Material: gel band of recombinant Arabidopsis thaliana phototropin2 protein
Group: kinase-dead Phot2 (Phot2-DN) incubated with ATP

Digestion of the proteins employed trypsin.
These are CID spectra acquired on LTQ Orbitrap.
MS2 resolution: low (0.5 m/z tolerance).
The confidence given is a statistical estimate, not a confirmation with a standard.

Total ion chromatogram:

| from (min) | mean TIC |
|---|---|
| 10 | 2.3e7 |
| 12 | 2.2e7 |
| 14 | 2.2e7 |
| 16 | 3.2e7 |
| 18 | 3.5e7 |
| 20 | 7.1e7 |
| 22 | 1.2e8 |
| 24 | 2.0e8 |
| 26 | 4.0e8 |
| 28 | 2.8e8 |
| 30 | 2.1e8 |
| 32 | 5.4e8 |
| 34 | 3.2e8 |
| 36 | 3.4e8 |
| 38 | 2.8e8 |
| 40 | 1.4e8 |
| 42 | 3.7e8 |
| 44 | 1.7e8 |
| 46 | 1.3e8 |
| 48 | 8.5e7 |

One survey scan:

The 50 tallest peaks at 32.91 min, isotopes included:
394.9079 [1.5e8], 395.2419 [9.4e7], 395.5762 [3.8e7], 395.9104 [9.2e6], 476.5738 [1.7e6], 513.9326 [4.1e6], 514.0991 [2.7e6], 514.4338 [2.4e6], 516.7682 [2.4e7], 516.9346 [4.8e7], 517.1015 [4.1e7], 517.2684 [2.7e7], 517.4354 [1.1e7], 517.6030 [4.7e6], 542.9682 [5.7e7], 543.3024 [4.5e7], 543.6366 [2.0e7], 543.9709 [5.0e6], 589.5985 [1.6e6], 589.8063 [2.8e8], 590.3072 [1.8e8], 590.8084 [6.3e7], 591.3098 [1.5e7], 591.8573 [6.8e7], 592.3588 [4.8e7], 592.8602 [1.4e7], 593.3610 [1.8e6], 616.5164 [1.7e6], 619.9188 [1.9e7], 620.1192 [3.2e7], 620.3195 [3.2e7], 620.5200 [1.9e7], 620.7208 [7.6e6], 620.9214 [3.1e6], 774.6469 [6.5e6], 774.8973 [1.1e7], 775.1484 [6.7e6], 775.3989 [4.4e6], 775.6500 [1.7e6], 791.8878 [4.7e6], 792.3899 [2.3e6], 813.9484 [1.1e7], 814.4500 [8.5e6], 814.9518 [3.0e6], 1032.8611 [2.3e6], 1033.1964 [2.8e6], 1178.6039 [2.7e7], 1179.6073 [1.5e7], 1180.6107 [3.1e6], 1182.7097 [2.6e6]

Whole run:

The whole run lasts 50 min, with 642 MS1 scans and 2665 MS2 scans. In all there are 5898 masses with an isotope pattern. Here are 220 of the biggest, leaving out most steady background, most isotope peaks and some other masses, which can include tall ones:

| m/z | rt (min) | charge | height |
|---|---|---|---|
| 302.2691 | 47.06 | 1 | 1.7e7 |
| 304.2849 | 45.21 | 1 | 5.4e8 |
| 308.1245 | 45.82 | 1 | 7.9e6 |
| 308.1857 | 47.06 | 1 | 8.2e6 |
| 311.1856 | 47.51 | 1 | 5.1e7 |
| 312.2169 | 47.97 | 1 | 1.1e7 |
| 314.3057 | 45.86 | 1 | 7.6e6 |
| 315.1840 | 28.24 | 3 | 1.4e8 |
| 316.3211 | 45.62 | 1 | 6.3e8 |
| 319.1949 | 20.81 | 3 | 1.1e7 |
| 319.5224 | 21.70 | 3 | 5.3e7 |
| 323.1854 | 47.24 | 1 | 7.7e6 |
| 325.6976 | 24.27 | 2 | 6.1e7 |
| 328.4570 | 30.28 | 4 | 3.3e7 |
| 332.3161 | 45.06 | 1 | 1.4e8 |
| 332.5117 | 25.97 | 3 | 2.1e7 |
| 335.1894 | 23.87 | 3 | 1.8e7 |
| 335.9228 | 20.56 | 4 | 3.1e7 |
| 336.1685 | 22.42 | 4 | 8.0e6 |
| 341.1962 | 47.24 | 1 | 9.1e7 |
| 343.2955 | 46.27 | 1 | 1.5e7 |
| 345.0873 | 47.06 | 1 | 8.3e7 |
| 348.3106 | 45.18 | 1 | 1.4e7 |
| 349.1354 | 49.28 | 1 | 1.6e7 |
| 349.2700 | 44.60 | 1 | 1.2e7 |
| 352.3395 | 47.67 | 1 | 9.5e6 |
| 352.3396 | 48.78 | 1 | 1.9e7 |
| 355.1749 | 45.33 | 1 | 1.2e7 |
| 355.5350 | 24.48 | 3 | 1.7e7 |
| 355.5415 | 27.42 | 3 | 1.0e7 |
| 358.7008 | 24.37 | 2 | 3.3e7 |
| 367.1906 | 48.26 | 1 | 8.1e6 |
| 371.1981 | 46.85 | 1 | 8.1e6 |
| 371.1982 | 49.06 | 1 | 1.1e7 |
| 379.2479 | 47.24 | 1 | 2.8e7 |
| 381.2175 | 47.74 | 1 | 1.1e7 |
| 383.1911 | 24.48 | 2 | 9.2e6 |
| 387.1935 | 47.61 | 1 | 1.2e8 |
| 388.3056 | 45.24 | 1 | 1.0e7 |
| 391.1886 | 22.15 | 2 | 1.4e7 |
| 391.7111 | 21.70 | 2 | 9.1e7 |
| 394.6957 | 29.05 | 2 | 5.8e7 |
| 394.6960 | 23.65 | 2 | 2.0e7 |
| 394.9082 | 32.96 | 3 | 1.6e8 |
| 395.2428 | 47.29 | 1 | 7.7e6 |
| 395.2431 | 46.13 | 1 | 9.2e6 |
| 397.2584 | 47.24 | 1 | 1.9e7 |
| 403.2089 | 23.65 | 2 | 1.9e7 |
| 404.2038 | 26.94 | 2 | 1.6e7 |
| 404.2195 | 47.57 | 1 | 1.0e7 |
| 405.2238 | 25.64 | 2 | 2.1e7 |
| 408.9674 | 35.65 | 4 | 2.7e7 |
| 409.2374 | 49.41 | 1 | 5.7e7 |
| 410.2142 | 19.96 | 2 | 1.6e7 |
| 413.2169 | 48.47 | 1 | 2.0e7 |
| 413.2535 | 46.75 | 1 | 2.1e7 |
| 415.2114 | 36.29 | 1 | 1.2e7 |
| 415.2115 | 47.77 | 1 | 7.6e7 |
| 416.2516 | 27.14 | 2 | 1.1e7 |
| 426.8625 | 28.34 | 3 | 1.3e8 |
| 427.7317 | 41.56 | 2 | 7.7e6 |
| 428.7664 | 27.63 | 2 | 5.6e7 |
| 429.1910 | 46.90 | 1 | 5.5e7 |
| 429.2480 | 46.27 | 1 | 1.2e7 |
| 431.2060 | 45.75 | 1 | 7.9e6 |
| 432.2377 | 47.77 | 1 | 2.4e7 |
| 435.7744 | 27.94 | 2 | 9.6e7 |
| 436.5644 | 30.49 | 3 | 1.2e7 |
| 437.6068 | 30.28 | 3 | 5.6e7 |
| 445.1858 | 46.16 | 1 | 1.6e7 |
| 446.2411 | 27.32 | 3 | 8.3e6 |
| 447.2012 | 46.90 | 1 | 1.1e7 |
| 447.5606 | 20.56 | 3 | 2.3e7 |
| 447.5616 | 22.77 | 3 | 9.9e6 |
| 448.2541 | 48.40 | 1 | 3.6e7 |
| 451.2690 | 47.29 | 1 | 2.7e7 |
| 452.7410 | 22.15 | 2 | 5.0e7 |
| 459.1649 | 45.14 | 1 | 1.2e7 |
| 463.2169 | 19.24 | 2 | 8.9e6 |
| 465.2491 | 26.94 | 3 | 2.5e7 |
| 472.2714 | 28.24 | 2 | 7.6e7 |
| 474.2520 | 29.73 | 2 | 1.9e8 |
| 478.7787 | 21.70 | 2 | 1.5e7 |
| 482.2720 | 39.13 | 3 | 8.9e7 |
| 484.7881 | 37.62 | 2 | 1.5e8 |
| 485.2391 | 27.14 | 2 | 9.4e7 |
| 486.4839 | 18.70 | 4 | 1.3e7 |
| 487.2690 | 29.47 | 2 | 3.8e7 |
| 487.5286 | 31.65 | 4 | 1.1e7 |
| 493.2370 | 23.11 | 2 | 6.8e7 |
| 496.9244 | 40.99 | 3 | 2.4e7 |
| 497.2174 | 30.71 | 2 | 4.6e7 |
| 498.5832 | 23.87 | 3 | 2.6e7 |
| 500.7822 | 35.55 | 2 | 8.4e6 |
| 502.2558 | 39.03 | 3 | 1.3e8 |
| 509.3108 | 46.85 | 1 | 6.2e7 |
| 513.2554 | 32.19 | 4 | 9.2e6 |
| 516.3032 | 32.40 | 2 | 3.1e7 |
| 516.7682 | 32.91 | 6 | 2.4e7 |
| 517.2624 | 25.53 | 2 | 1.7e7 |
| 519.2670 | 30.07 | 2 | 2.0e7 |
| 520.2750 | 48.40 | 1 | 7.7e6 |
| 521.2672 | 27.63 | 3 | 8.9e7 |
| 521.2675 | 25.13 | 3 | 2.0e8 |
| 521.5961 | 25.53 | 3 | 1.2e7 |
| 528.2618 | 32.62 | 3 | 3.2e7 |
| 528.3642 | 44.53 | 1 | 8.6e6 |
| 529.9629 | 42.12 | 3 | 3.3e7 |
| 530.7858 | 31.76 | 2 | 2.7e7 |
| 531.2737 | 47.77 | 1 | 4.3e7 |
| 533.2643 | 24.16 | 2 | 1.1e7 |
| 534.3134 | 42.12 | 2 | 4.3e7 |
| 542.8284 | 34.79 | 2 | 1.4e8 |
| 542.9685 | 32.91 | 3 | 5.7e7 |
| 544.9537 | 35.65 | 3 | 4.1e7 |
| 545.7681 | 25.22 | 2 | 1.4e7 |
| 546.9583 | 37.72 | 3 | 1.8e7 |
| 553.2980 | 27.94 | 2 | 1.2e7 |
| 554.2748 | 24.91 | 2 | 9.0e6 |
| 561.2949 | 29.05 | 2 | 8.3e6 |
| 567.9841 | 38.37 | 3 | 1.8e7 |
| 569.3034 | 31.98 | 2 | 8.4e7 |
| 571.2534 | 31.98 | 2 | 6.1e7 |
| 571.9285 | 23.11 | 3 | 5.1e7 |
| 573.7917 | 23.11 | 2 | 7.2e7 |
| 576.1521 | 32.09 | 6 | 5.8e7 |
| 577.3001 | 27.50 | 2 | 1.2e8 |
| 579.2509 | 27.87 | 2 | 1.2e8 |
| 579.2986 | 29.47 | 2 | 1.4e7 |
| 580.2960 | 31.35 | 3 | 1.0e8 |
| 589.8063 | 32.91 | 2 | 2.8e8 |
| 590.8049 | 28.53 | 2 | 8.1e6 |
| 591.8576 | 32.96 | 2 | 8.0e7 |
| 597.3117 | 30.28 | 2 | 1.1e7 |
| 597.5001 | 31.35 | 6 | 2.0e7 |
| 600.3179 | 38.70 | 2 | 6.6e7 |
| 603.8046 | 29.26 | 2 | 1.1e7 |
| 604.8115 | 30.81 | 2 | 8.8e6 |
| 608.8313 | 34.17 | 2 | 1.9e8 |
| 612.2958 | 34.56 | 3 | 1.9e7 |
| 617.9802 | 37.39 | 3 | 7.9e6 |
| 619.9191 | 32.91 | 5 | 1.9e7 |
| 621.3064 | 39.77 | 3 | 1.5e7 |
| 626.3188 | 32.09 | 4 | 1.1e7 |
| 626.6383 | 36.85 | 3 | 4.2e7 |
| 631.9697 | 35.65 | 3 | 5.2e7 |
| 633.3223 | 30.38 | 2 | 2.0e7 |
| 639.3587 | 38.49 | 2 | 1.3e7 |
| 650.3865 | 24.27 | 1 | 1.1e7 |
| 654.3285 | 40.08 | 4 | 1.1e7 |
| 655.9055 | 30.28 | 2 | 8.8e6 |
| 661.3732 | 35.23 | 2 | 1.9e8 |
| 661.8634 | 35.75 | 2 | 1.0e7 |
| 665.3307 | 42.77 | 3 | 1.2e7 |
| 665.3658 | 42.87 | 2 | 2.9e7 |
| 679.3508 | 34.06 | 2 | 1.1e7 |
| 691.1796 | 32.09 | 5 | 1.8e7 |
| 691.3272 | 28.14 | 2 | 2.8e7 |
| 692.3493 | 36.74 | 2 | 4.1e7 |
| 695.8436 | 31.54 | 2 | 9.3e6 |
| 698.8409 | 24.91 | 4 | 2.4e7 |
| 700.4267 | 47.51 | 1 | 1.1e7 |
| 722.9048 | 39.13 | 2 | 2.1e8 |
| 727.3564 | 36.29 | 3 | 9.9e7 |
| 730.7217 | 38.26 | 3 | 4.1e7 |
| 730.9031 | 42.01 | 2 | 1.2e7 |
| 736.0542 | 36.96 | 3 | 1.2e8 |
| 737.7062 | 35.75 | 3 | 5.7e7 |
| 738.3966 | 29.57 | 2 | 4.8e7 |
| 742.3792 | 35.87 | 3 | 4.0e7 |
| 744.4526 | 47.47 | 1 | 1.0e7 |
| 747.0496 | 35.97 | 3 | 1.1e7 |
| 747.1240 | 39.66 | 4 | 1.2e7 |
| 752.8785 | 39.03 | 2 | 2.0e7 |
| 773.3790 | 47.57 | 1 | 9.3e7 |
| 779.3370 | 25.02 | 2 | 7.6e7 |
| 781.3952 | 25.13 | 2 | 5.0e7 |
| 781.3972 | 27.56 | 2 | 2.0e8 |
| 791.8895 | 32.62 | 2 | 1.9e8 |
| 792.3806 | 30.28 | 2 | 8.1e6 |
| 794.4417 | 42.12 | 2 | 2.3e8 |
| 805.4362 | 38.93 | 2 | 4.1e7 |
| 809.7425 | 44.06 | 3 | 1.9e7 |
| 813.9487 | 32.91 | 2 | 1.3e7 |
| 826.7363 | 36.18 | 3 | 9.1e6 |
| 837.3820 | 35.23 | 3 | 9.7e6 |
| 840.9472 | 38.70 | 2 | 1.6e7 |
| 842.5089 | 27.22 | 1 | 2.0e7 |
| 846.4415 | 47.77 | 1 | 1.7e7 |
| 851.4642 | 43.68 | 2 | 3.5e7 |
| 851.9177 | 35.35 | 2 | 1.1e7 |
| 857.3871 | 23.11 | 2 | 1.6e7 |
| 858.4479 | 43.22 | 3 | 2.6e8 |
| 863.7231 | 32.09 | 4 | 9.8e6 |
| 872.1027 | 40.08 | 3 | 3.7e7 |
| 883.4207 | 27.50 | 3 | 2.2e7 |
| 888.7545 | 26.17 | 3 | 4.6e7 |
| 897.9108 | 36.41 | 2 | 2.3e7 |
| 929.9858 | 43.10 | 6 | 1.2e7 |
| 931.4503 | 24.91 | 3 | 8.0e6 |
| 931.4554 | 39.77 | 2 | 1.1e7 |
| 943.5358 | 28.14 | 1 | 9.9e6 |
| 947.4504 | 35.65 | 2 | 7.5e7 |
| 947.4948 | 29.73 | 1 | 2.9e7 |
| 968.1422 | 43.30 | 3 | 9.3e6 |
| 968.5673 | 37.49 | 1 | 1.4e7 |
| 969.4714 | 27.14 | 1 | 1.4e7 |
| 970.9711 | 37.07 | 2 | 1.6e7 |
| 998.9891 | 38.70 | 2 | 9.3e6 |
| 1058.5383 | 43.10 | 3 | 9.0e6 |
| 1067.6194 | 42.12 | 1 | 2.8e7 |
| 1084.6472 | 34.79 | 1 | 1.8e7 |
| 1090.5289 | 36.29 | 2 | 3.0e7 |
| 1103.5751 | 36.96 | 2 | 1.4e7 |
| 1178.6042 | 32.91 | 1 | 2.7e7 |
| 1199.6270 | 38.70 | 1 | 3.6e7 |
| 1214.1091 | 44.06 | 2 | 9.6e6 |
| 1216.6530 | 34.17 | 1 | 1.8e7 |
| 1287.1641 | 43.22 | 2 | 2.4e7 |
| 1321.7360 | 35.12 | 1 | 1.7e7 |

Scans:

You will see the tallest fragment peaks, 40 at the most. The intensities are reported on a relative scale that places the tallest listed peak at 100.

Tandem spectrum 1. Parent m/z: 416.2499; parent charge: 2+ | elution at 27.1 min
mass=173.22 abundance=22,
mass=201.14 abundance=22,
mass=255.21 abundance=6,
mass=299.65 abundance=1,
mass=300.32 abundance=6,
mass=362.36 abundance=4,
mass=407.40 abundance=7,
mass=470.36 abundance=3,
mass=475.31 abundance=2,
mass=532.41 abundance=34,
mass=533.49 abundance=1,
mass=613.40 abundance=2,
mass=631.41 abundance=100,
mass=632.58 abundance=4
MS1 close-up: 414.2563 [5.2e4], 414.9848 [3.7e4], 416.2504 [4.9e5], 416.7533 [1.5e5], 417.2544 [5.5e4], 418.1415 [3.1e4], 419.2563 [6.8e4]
Peak identities: y7 (631.41), y6 (532.41), a2 (173.22), b2 (201.14), p-H2O++ (407.40), b3 (300.32), y7 M+1 (632.58), y4 (362.36), b5 (470.36), y5 (475.31), y7-H2O (613.40), y6 M+1 (533.49)
Match: SLVGLGGTK
Reliability: 0.99
Source protein: Keratin, type II cytoskeletal 2 epidermal (KRT2, P35908, Homo sapiens) (or a close relative), a common contaminant

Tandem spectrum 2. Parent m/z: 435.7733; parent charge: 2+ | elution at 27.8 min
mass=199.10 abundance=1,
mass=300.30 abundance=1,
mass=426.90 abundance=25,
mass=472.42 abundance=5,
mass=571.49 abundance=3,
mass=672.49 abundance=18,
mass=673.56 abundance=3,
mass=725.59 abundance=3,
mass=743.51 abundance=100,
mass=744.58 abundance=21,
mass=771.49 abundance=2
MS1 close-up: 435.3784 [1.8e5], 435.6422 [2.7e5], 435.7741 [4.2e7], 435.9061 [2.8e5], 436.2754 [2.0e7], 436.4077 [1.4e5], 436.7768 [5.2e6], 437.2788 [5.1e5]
Peak identities: p-H2O++ (426.90), y6 (672.49), y4 (472.42), a6 (571.49), y6 M+1 (673.56), y7 (771.49), b2 (199.10)
Match: VVSLSIPR
Reliability: 0.85
Other candidates: something else 0.15
Source protein: Receptor protein kinase-like protein ZAR1 (ZAR1, Q9ZU46)

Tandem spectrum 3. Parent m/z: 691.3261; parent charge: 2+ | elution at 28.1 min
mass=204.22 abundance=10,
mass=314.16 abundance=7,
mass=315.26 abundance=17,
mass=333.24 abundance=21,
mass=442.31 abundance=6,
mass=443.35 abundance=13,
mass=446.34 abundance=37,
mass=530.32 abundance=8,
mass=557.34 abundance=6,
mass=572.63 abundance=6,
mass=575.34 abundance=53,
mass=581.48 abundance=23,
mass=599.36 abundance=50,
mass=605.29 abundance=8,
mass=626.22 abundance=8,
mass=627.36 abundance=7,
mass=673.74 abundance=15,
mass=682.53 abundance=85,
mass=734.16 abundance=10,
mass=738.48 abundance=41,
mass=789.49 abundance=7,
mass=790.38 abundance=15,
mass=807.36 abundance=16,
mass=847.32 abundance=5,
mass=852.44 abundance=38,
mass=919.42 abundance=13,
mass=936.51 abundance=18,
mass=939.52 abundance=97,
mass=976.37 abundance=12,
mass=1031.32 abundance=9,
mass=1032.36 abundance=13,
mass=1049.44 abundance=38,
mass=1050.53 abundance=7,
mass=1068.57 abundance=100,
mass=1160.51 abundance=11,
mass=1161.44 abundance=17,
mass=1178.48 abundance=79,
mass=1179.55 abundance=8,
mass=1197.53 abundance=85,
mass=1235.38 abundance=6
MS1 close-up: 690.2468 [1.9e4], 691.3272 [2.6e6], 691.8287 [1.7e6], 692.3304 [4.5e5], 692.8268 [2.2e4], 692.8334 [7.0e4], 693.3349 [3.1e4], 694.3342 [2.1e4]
Peak identities: y9 (1068.57), y8 (939.52), p-H2O++ (682.53), y10 (1197.53), b10 (1178.48), y5 (575.34), y10++ (599.36), y6 (738.48), y7 (852.44), b9 (1049.44), y4 (446.34), y3 (333.24), b8 (936.51), y3-H2O (315.26), b7 (807.36), b7-NH3 (790.38), b4 (443.35), b8-NH3 (919.42), b10-H2O (1160.51), y2 (204.22), b5 (530.32), b6-H2O (626.22), b7-H2O (789.49), b3 (314.16), y5-H2O (557.34)
Match: ALEESNYELEGK
Reliability: 0.99
Source protein: Keratin, type I cytoskeletal 10 (KRT10, P13645, Homo sapiens) (or a close relative), a common contaminant

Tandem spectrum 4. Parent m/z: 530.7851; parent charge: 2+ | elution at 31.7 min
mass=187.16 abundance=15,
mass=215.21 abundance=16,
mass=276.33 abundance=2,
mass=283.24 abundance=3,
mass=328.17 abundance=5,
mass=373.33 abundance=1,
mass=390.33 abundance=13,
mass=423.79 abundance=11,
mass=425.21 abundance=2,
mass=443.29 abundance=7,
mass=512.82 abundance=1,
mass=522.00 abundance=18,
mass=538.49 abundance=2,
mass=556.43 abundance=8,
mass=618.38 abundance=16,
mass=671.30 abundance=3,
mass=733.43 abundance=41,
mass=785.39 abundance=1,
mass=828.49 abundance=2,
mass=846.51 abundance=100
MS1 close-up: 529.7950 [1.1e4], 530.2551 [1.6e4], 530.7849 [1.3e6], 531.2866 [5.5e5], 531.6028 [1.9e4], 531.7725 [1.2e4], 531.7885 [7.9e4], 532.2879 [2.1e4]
Peak identities: y7 (846.51), y6 (733.43), p-H2O++ (522.00), b2 (215.21), y5 (618.38), a2 (187.16), y3 (390.33), y7++ (423.79), b5 (556.43), b4 (443.29), b3 (328.17), b6 (671.30), b4-H2O (425.21), b5-H2O (538.49), y7-H2O (828.49), b7 (785.39)
Match: TLLDIDNTR
Reliability: 0.99
Source protein: Keratin, type I cytoskeletal 9 (KRT9, P35527, Homo sapiens) (or a close relative), a common contaminant

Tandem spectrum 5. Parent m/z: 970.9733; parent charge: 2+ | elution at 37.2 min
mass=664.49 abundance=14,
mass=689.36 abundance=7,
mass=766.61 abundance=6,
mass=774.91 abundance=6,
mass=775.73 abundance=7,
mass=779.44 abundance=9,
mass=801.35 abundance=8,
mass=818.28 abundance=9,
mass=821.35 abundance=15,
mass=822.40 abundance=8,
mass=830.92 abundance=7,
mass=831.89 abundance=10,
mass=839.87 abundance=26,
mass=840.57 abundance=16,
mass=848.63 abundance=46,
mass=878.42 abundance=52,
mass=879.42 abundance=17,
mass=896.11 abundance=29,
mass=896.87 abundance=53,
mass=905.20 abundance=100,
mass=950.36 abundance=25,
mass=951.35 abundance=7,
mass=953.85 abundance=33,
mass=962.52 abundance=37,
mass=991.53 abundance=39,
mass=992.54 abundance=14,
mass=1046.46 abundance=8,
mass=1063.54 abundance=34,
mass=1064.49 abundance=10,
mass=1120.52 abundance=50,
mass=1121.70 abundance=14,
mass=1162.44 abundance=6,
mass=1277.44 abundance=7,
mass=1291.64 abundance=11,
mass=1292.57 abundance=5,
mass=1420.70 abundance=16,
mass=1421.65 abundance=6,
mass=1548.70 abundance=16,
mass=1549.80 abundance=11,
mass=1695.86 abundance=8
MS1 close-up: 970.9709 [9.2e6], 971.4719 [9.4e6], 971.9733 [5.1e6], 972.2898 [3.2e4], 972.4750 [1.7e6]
Peak identities: b16++ (905.20), b8 (878.42), b10 (1120.52), b15++ (848.63), b9 (991.53), y9 (1063.54), b16-H2O++ (896.11), y8 (950.36), b8 M+1 (879.42), b13 (1420.70), b14 (1548.70), y7 (821.35), b6 (664.49), b9 M+1 (992.54), b10 M+1 (1121.70), b12 (1291.64), b14 M+1 (1549.80), y9 M+1 (1064.49), b7 (779.44), y9-NH3 (1046.46), b15 (1695.86), y7 M+1 (822.40), y8 M+1 (951.35), b13 M+1 (1421.65), y10 (1162.44), b14++ (774.91), b12 M+1 (1292.57)
Match: LGEHNIDVLEGNEQFIN
Reliability: 0.99
Source protein: Trypsin (P00761, Sus scrofa), a common contaminant

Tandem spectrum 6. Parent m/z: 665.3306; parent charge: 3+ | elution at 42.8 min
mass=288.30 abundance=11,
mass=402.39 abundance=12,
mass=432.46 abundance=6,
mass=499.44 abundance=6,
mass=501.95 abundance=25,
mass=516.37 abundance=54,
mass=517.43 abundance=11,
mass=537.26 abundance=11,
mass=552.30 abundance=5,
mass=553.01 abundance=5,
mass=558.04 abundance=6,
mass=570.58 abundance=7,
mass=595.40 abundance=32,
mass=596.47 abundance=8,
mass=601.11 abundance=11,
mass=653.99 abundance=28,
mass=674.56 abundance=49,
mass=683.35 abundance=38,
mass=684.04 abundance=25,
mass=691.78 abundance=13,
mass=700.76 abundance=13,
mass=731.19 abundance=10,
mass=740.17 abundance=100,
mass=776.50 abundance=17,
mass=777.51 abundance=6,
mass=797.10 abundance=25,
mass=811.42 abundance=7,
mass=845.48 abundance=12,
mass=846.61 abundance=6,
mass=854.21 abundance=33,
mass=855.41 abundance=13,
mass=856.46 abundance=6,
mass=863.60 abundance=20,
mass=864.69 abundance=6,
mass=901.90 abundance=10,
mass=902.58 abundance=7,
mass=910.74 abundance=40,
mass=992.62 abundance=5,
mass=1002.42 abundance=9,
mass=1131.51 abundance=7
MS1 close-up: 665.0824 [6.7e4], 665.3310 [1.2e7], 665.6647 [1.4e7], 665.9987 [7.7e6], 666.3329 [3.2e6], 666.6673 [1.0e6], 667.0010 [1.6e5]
Peak identities: b12++ (740.17), y4 (516.37), b11-H2O++ (674.56), b15++ (910.74), b11++ (683.35), b14++ (854.21), b5 (595.40), b13++ (797.10), b8++ (501.95), y7 (863.60), y6 (776.50), y11++ (700.76), y3 (402.39), b10-H2O++ (601.11), y2 (288.30), y4 M+1 (517.43), b12-H2O++ (731.19), b8 (1002.42), b5 M+1 (596.47), b9 (1131.51), y9++ (570.58), y7++ (432.46), y4-NH3 (499.44), y7 M+1 (864.69), y6 M+1 (777.51), y8 (992.62)
Match: THNLEPYFESFINNLR
Reliability: 0.99
Source protein: Keratin, type II cytoskeletal 1 (KRT1, P04264, Homo sapiens) (or a close relative), a common contaminant

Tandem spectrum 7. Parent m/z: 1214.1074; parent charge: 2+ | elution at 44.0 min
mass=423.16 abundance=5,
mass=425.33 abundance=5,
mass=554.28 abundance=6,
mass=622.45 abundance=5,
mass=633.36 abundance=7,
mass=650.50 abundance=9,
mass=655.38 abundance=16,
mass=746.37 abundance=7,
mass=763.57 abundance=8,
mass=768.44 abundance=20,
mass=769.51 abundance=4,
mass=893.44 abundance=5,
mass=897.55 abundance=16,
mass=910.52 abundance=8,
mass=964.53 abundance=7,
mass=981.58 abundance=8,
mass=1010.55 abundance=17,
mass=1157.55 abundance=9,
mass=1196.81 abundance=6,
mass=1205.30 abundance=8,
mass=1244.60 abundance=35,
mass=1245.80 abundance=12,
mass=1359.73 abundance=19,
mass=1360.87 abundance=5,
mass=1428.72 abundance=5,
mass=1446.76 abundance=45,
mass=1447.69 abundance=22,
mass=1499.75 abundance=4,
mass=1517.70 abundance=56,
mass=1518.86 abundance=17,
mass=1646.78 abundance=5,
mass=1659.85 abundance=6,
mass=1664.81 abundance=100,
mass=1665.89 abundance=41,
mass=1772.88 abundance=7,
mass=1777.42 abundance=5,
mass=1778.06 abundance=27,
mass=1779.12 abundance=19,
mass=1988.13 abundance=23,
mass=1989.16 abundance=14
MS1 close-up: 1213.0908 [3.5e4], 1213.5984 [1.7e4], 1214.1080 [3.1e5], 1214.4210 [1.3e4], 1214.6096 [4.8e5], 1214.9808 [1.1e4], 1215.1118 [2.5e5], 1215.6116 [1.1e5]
Peak identities: y14 (1664.81), y13 (1517.70), y12 (1446.76), y14 M+1 (1665.89), y10 (1244.60), y15 (1778.06), y17 (1988.13), y12 M+1 (1447.69), y6 (768.44), y15 M+1 (1779.12), y11 (1359.73), y13 M+1 (1518.86), y8 (1010.55), y5 (655.38), y7 (897.55), y17 M+1 (1989.16), y9 (1157.55), b6 (650.50), b8 (910.52), b7 (763.57), b9 (981.58), p-H2O++ (1205.30), b7-NH3 (746.37), b16 (1772.88), b6-NH3 (633.36), b9-NH3 (964.53), b15 (1659.85), y4 (554.28), y11 M+1 (1360.87), y12-H2O (1428.72), y3 (425.33), a6 (622.45), b8-NH3 (893.44), y14-H2O (1646.78), b4-NH3 (423.16), y13-H2O (1499.75), y6 M+1 (769.51)
Match: LPDNPIIFASDSFLELTEYSR
Reliability: 0.99
Source protein: Phototropin-2 (PHOT2, P93025) (or a close relative)

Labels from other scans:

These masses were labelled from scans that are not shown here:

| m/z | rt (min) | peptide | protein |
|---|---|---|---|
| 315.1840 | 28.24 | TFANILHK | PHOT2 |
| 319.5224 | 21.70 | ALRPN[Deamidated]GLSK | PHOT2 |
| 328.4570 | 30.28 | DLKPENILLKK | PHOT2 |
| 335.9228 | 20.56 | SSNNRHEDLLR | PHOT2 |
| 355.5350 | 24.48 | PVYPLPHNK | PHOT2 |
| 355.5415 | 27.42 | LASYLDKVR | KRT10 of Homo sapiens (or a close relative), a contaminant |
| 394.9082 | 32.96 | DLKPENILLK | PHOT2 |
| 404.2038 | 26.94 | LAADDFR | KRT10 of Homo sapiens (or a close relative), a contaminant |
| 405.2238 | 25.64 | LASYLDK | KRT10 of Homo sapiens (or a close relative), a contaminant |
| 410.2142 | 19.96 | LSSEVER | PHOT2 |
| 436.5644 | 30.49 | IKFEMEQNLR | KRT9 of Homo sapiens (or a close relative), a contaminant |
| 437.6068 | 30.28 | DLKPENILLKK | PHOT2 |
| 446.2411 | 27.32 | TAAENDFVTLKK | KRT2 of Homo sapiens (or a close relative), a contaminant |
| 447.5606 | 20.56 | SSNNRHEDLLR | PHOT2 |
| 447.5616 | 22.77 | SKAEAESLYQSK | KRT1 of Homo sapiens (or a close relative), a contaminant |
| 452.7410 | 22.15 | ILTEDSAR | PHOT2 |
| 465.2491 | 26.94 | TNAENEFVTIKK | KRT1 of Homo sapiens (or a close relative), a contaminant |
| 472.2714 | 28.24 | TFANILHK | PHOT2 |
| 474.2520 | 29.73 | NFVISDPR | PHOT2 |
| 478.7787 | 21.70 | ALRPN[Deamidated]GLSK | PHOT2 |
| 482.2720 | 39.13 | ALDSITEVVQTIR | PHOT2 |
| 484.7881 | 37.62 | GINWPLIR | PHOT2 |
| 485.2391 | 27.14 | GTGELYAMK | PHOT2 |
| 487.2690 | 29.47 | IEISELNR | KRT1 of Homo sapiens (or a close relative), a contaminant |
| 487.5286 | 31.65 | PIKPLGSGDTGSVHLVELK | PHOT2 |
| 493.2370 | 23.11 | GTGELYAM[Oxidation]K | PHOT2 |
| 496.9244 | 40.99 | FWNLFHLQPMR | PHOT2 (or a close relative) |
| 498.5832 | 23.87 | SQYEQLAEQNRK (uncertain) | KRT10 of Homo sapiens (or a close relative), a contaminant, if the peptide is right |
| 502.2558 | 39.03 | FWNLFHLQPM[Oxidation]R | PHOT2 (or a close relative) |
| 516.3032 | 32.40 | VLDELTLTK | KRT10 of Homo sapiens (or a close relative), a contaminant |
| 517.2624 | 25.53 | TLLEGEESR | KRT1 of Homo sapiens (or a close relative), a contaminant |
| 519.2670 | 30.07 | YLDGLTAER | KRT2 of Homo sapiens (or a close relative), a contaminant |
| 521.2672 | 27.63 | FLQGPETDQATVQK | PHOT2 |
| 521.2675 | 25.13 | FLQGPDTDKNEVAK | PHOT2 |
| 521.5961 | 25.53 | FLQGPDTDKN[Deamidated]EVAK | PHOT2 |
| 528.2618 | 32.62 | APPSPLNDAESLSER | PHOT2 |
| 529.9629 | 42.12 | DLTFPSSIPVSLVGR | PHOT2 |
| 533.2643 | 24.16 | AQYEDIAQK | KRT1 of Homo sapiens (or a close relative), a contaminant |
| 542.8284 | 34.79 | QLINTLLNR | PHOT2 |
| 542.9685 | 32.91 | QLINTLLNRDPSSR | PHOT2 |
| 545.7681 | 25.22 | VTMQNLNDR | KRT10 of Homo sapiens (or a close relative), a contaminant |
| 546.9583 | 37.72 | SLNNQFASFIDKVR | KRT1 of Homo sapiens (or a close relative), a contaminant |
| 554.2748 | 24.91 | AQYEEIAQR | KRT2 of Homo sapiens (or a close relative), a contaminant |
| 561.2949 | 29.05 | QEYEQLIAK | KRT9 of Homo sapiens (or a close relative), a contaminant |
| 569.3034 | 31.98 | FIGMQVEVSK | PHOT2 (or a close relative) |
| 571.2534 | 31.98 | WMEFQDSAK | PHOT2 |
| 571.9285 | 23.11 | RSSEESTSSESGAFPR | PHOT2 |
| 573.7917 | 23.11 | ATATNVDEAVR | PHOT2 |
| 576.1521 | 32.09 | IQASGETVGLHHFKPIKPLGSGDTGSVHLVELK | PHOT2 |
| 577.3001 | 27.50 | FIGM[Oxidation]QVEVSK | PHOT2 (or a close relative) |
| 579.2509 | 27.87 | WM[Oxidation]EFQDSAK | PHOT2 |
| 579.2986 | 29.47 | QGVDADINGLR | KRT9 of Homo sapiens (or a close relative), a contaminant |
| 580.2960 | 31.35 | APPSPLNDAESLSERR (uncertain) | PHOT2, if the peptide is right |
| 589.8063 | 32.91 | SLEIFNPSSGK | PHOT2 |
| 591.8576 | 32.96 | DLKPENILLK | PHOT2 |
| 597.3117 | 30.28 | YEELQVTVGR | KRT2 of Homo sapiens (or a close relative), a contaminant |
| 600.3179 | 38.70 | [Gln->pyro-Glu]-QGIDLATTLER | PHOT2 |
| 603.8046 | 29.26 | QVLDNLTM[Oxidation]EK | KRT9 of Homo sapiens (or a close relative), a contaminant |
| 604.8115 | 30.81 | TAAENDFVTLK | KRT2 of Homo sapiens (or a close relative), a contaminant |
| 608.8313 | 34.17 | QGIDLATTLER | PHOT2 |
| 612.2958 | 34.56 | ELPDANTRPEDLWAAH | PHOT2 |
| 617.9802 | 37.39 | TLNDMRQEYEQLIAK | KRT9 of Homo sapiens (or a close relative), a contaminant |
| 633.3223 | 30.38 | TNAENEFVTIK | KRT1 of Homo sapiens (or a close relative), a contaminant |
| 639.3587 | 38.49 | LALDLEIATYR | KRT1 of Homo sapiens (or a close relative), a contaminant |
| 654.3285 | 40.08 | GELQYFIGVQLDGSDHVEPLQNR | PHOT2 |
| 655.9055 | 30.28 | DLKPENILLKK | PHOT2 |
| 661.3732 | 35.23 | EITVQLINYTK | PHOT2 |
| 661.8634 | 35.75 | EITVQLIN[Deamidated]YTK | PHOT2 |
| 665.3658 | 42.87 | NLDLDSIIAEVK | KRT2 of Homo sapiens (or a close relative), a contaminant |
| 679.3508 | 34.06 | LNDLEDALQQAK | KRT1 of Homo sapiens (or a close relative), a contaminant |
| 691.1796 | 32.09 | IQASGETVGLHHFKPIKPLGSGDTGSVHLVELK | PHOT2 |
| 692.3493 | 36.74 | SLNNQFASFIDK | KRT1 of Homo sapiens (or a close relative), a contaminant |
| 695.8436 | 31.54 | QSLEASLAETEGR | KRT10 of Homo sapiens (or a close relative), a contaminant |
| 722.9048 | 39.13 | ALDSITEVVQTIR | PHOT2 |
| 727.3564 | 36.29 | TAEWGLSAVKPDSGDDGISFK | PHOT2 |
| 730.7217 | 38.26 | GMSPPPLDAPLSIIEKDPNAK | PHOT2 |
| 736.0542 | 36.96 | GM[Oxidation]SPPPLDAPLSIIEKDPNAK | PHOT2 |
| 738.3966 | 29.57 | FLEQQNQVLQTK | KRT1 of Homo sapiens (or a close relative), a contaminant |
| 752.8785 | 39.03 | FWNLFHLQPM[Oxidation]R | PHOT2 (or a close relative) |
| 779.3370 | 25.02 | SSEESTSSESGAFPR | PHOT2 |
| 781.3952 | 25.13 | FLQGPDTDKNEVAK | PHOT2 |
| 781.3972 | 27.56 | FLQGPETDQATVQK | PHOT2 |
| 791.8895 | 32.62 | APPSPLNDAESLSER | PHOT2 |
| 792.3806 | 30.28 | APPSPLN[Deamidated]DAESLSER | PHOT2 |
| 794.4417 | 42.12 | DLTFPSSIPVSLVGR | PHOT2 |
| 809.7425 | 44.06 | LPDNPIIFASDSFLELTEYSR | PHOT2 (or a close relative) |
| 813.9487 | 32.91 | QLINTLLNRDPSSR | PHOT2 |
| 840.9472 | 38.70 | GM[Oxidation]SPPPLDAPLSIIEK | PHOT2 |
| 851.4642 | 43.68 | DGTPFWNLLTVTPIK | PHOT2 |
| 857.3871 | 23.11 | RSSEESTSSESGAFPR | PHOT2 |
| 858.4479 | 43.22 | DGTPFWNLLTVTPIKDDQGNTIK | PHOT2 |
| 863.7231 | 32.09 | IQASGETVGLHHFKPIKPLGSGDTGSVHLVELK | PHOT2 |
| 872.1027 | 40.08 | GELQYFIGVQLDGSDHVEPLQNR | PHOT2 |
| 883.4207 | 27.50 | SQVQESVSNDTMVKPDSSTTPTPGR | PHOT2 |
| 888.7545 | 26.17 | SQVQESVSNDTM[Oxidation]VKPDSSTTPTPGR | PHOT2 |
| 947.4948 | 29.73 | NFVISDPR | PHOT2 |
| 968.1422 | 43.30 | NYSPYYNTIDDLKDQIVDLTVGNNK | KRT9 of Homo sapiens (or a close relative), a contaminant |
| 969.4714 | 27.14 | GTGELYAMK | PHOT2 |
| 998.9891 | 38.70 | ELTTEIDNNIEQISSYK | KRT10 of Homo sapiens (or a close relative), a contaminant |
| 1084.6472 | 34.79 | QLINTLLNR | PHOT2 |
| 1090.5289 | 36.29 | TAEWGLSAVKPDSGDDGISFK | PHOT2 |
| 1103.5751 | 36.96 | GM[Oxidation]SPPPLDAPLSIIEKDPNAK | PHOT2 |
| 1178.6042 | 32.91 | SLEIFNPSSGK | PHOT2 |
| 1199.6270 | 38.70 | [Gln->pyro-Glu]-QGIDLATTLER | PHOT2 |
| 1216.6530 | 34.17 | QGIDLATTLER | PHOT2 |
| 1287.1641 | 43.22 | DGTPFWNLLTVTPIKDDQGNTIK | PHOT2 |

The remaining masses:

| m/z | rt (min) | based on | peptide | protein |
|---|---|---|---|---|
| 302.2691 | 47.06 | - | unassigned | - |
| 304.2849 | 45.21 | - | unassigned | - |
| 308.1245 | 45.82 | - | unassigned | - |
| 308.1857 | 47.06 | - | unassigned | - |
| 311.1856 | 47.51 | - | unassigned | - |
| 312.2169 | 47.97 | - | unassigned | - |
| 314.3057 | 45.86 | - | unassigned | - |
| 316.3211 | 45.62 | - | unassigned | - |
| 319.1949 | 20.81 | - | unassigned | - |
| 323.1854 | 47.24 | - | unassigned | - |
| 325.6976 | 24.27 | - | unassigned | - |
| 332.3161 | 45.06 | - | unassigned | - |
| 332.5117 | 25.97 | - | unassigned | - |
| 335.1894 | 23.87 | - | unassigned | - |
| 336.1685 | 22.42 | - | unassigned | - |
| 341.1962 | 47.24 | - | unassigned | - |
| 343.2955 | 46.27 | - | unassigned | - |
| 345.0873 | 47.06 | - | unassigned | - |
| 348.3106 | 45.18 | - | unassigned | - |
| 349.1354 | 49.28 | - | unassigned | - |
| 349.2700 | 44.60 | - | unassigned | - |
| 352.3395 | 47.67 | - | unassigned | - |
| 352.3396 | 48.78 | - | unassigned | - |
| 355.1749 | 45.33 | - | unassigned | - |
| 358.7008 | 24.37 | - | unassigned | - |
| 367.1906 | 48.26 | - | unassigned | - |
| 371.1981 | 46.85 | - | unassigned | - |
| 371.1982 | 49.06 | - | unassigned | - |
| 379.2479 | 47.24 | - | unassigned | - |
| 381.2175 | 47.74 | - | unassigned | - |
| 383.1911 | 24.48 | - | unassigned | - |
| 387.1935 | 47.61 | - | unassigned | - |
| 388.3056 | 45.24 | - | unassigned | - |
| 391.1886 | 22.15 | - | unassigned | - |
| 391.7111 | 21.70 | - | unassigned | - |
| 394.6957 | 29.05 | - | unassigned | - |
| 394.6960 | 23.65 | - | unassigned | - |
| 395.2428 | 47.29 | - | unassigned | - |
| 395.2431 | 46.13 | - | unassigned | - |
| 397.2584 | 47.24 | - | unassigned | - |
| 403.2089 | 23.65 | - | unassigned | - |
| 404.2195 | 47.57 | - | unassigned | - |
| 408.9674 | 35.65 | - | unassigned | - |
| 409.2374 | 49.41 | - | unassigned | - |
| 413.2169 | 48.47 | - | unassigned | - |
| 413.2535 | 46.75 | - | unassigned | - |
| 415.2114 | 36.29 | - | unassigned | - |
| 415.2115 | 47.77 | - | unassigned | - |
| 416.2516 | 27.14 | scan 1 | SLVGLGGTK | KRT2 of Homo sapiens (or a close relative), a contaminant |
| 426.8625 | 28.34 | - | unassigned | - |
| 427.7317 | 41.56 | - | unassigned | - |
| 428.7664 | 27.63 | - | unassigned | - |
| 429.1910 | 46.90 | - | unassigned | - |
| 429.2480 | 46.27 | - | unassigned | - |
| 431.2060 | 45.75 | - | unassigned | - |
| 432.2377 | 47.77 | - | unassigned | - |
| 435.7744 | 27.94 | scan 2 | VVSLSIPR | ZAR1 |
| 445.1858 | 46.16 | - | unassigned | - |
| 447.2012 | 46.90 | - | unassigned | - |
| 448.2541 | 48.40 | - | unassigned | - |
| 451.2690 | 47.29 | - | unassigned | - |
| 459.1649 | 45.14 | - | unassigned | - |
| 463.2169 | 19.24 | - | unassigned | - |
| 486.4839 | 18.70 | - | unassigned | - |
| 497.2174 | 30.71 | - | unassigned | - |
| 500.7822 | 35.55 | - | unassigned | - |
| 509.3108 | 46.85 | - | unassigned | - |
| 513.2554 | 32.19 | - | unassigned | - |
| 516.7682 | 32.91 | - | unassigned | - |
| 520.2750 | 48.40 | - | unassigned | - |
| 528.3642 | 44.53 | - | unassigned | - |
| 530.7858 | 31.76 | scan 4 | TLLDIDNTR | KRT9 of Homo sapiens (or a close relative), a contaminant |
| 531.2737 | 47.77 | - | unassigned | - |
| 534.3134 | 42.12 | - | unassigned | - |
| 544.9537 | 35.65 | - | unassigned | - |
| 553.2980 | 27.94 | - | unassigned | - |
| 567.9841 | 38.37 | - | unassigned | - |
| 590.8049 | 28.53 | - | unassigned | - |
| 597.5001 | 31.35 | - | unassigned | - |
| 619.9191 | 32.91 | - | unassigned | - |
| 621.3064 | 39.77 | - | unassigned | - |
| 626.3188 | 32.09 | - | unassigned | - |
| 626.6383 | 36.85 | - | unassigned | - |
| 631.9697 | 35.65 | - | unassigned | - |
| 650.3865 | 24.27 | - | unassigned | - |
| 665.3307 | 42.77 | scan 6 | THNLEPYFESFINNLR | KRT1 of Homo sapiens (or a close relative), a contaminant |
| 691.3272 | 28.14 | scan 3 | ALEESNYELEGK | KRT10 of Homo sapiens (or a close relative), a contaminant |
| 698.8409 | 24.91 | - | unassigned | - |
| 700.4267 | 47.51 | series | probably an ethoxylated polymer, in a series with steps of C2H4O | - |
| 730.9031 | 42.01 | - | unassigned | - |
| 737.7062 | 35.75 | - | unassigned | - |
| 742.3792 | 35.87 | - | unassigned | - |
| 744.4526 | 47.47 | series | probably an ethoxylated polymer, in a series with steps of C2H4O | - |
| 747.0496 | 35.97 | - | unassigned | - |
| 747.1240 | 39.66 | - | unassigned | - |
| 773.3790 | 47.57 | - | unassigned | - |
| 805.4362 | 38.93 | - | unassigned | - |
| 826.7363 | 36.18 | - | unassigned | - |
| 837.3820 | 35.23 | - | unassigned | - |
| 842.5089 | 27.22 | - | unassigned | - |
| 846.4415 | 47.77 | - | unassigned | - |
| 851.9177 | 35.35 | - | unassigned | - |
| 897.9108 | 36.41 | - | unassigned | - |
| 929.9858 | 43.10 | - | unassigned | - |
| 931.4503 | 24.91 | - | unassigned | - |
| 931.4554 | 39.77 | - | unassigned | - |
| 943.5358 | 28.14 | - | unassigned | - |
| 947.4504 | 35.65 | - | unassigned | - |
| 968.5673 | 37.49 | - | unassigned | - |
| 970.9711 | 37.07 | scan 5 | LGEHNIDVLEGNEQFIN | Trypsin (P00761) of Sus scrofa, a contaminant |
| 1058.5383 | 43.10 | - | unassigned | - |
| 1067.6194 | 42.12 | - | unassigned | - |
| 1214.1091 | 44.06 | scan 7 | LPDNPIIFASDSFLELTEYSR | PHOT2 (or a close relative) |
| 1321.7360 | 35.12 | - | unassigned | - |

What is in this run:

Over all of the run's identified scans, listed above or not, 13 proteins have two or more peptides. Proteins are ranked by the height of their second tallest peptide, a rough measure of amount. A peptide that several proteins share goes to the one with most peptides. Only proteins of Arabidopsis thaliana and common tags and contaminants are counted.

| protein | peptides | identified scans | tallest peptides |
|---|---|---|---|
| Phototropin-2 (PHOT2, P93025) | 121 | 580 | 2.8e8 2.6e8 2.3e8 |
| Trypsin (P00761, Sus scrofa), a common contaminant | 7 | 19 | 2.0e8 7.0e7 1.6e7 |
| Keratin, type II cytoskeletal 1 (KRT1, P04264, Homo sapiens), a common contaminant | 53 | 142 | 6.4e7 4.8e7 4.1e7 |
| Keratin, type I cytoskeletal 10 (KRT10, P13645, Homo sapiens), a common contaminant | 40 | 105 | 3.1e7 2.8e7 2.6e7 |
| Keratin, type II cytoskeletal 2 epidermal (KRT2, P35908, Homo sapiens), a common contaminant | 42 | 91 | 2.9e7 2.0e7 1.1e7 |
| Keratin, type I cytoskeletal 9 (KRT9, P35527, Homo sapiens), a common contaminant | 36 | 88 | 2.7e7 1.9e7 1.4e7 |
| Keratin, type II cytoskeletal 5 (KRT5, P13647, Homo sapiens), a common contaminant | 19 | 26 | 6.7e6 4.4e6 1.7e6 |
| Keratin, type I cytoskeletal 14 (KRT14, P02533, Homo sapiens), a common contaminant | 15 | 24 | 3.4e6 2.6e6 2.0e6 |
| Receptor protein kinase-like protein ZAR1 (ZAR1, Q9ZU46) | 2 | 3 | 9.6e7 5.0e5 |
| Keratin, type II cytoskeletal 6A (KRT6A, P02538, Homo sapiens), a common contaminant | 3 | 4 | 5.4e5 4.5e5 1.1e5 |
| Dermcidin (DCD, P81605, Homo sapiens), a common contaminant | 3 | 3 | 1.3e6 4.2e5 1.3e5 |
| Filaggrin-2 (FLG2, Q5D862, Homo sapiens), a common contaminant | 2 | 3 | 1.3e5 2.2e4 |
| hypothetical protein (At1g48840, A0A7G2DWB0) | 2 | 2 | 8.3e5 0 |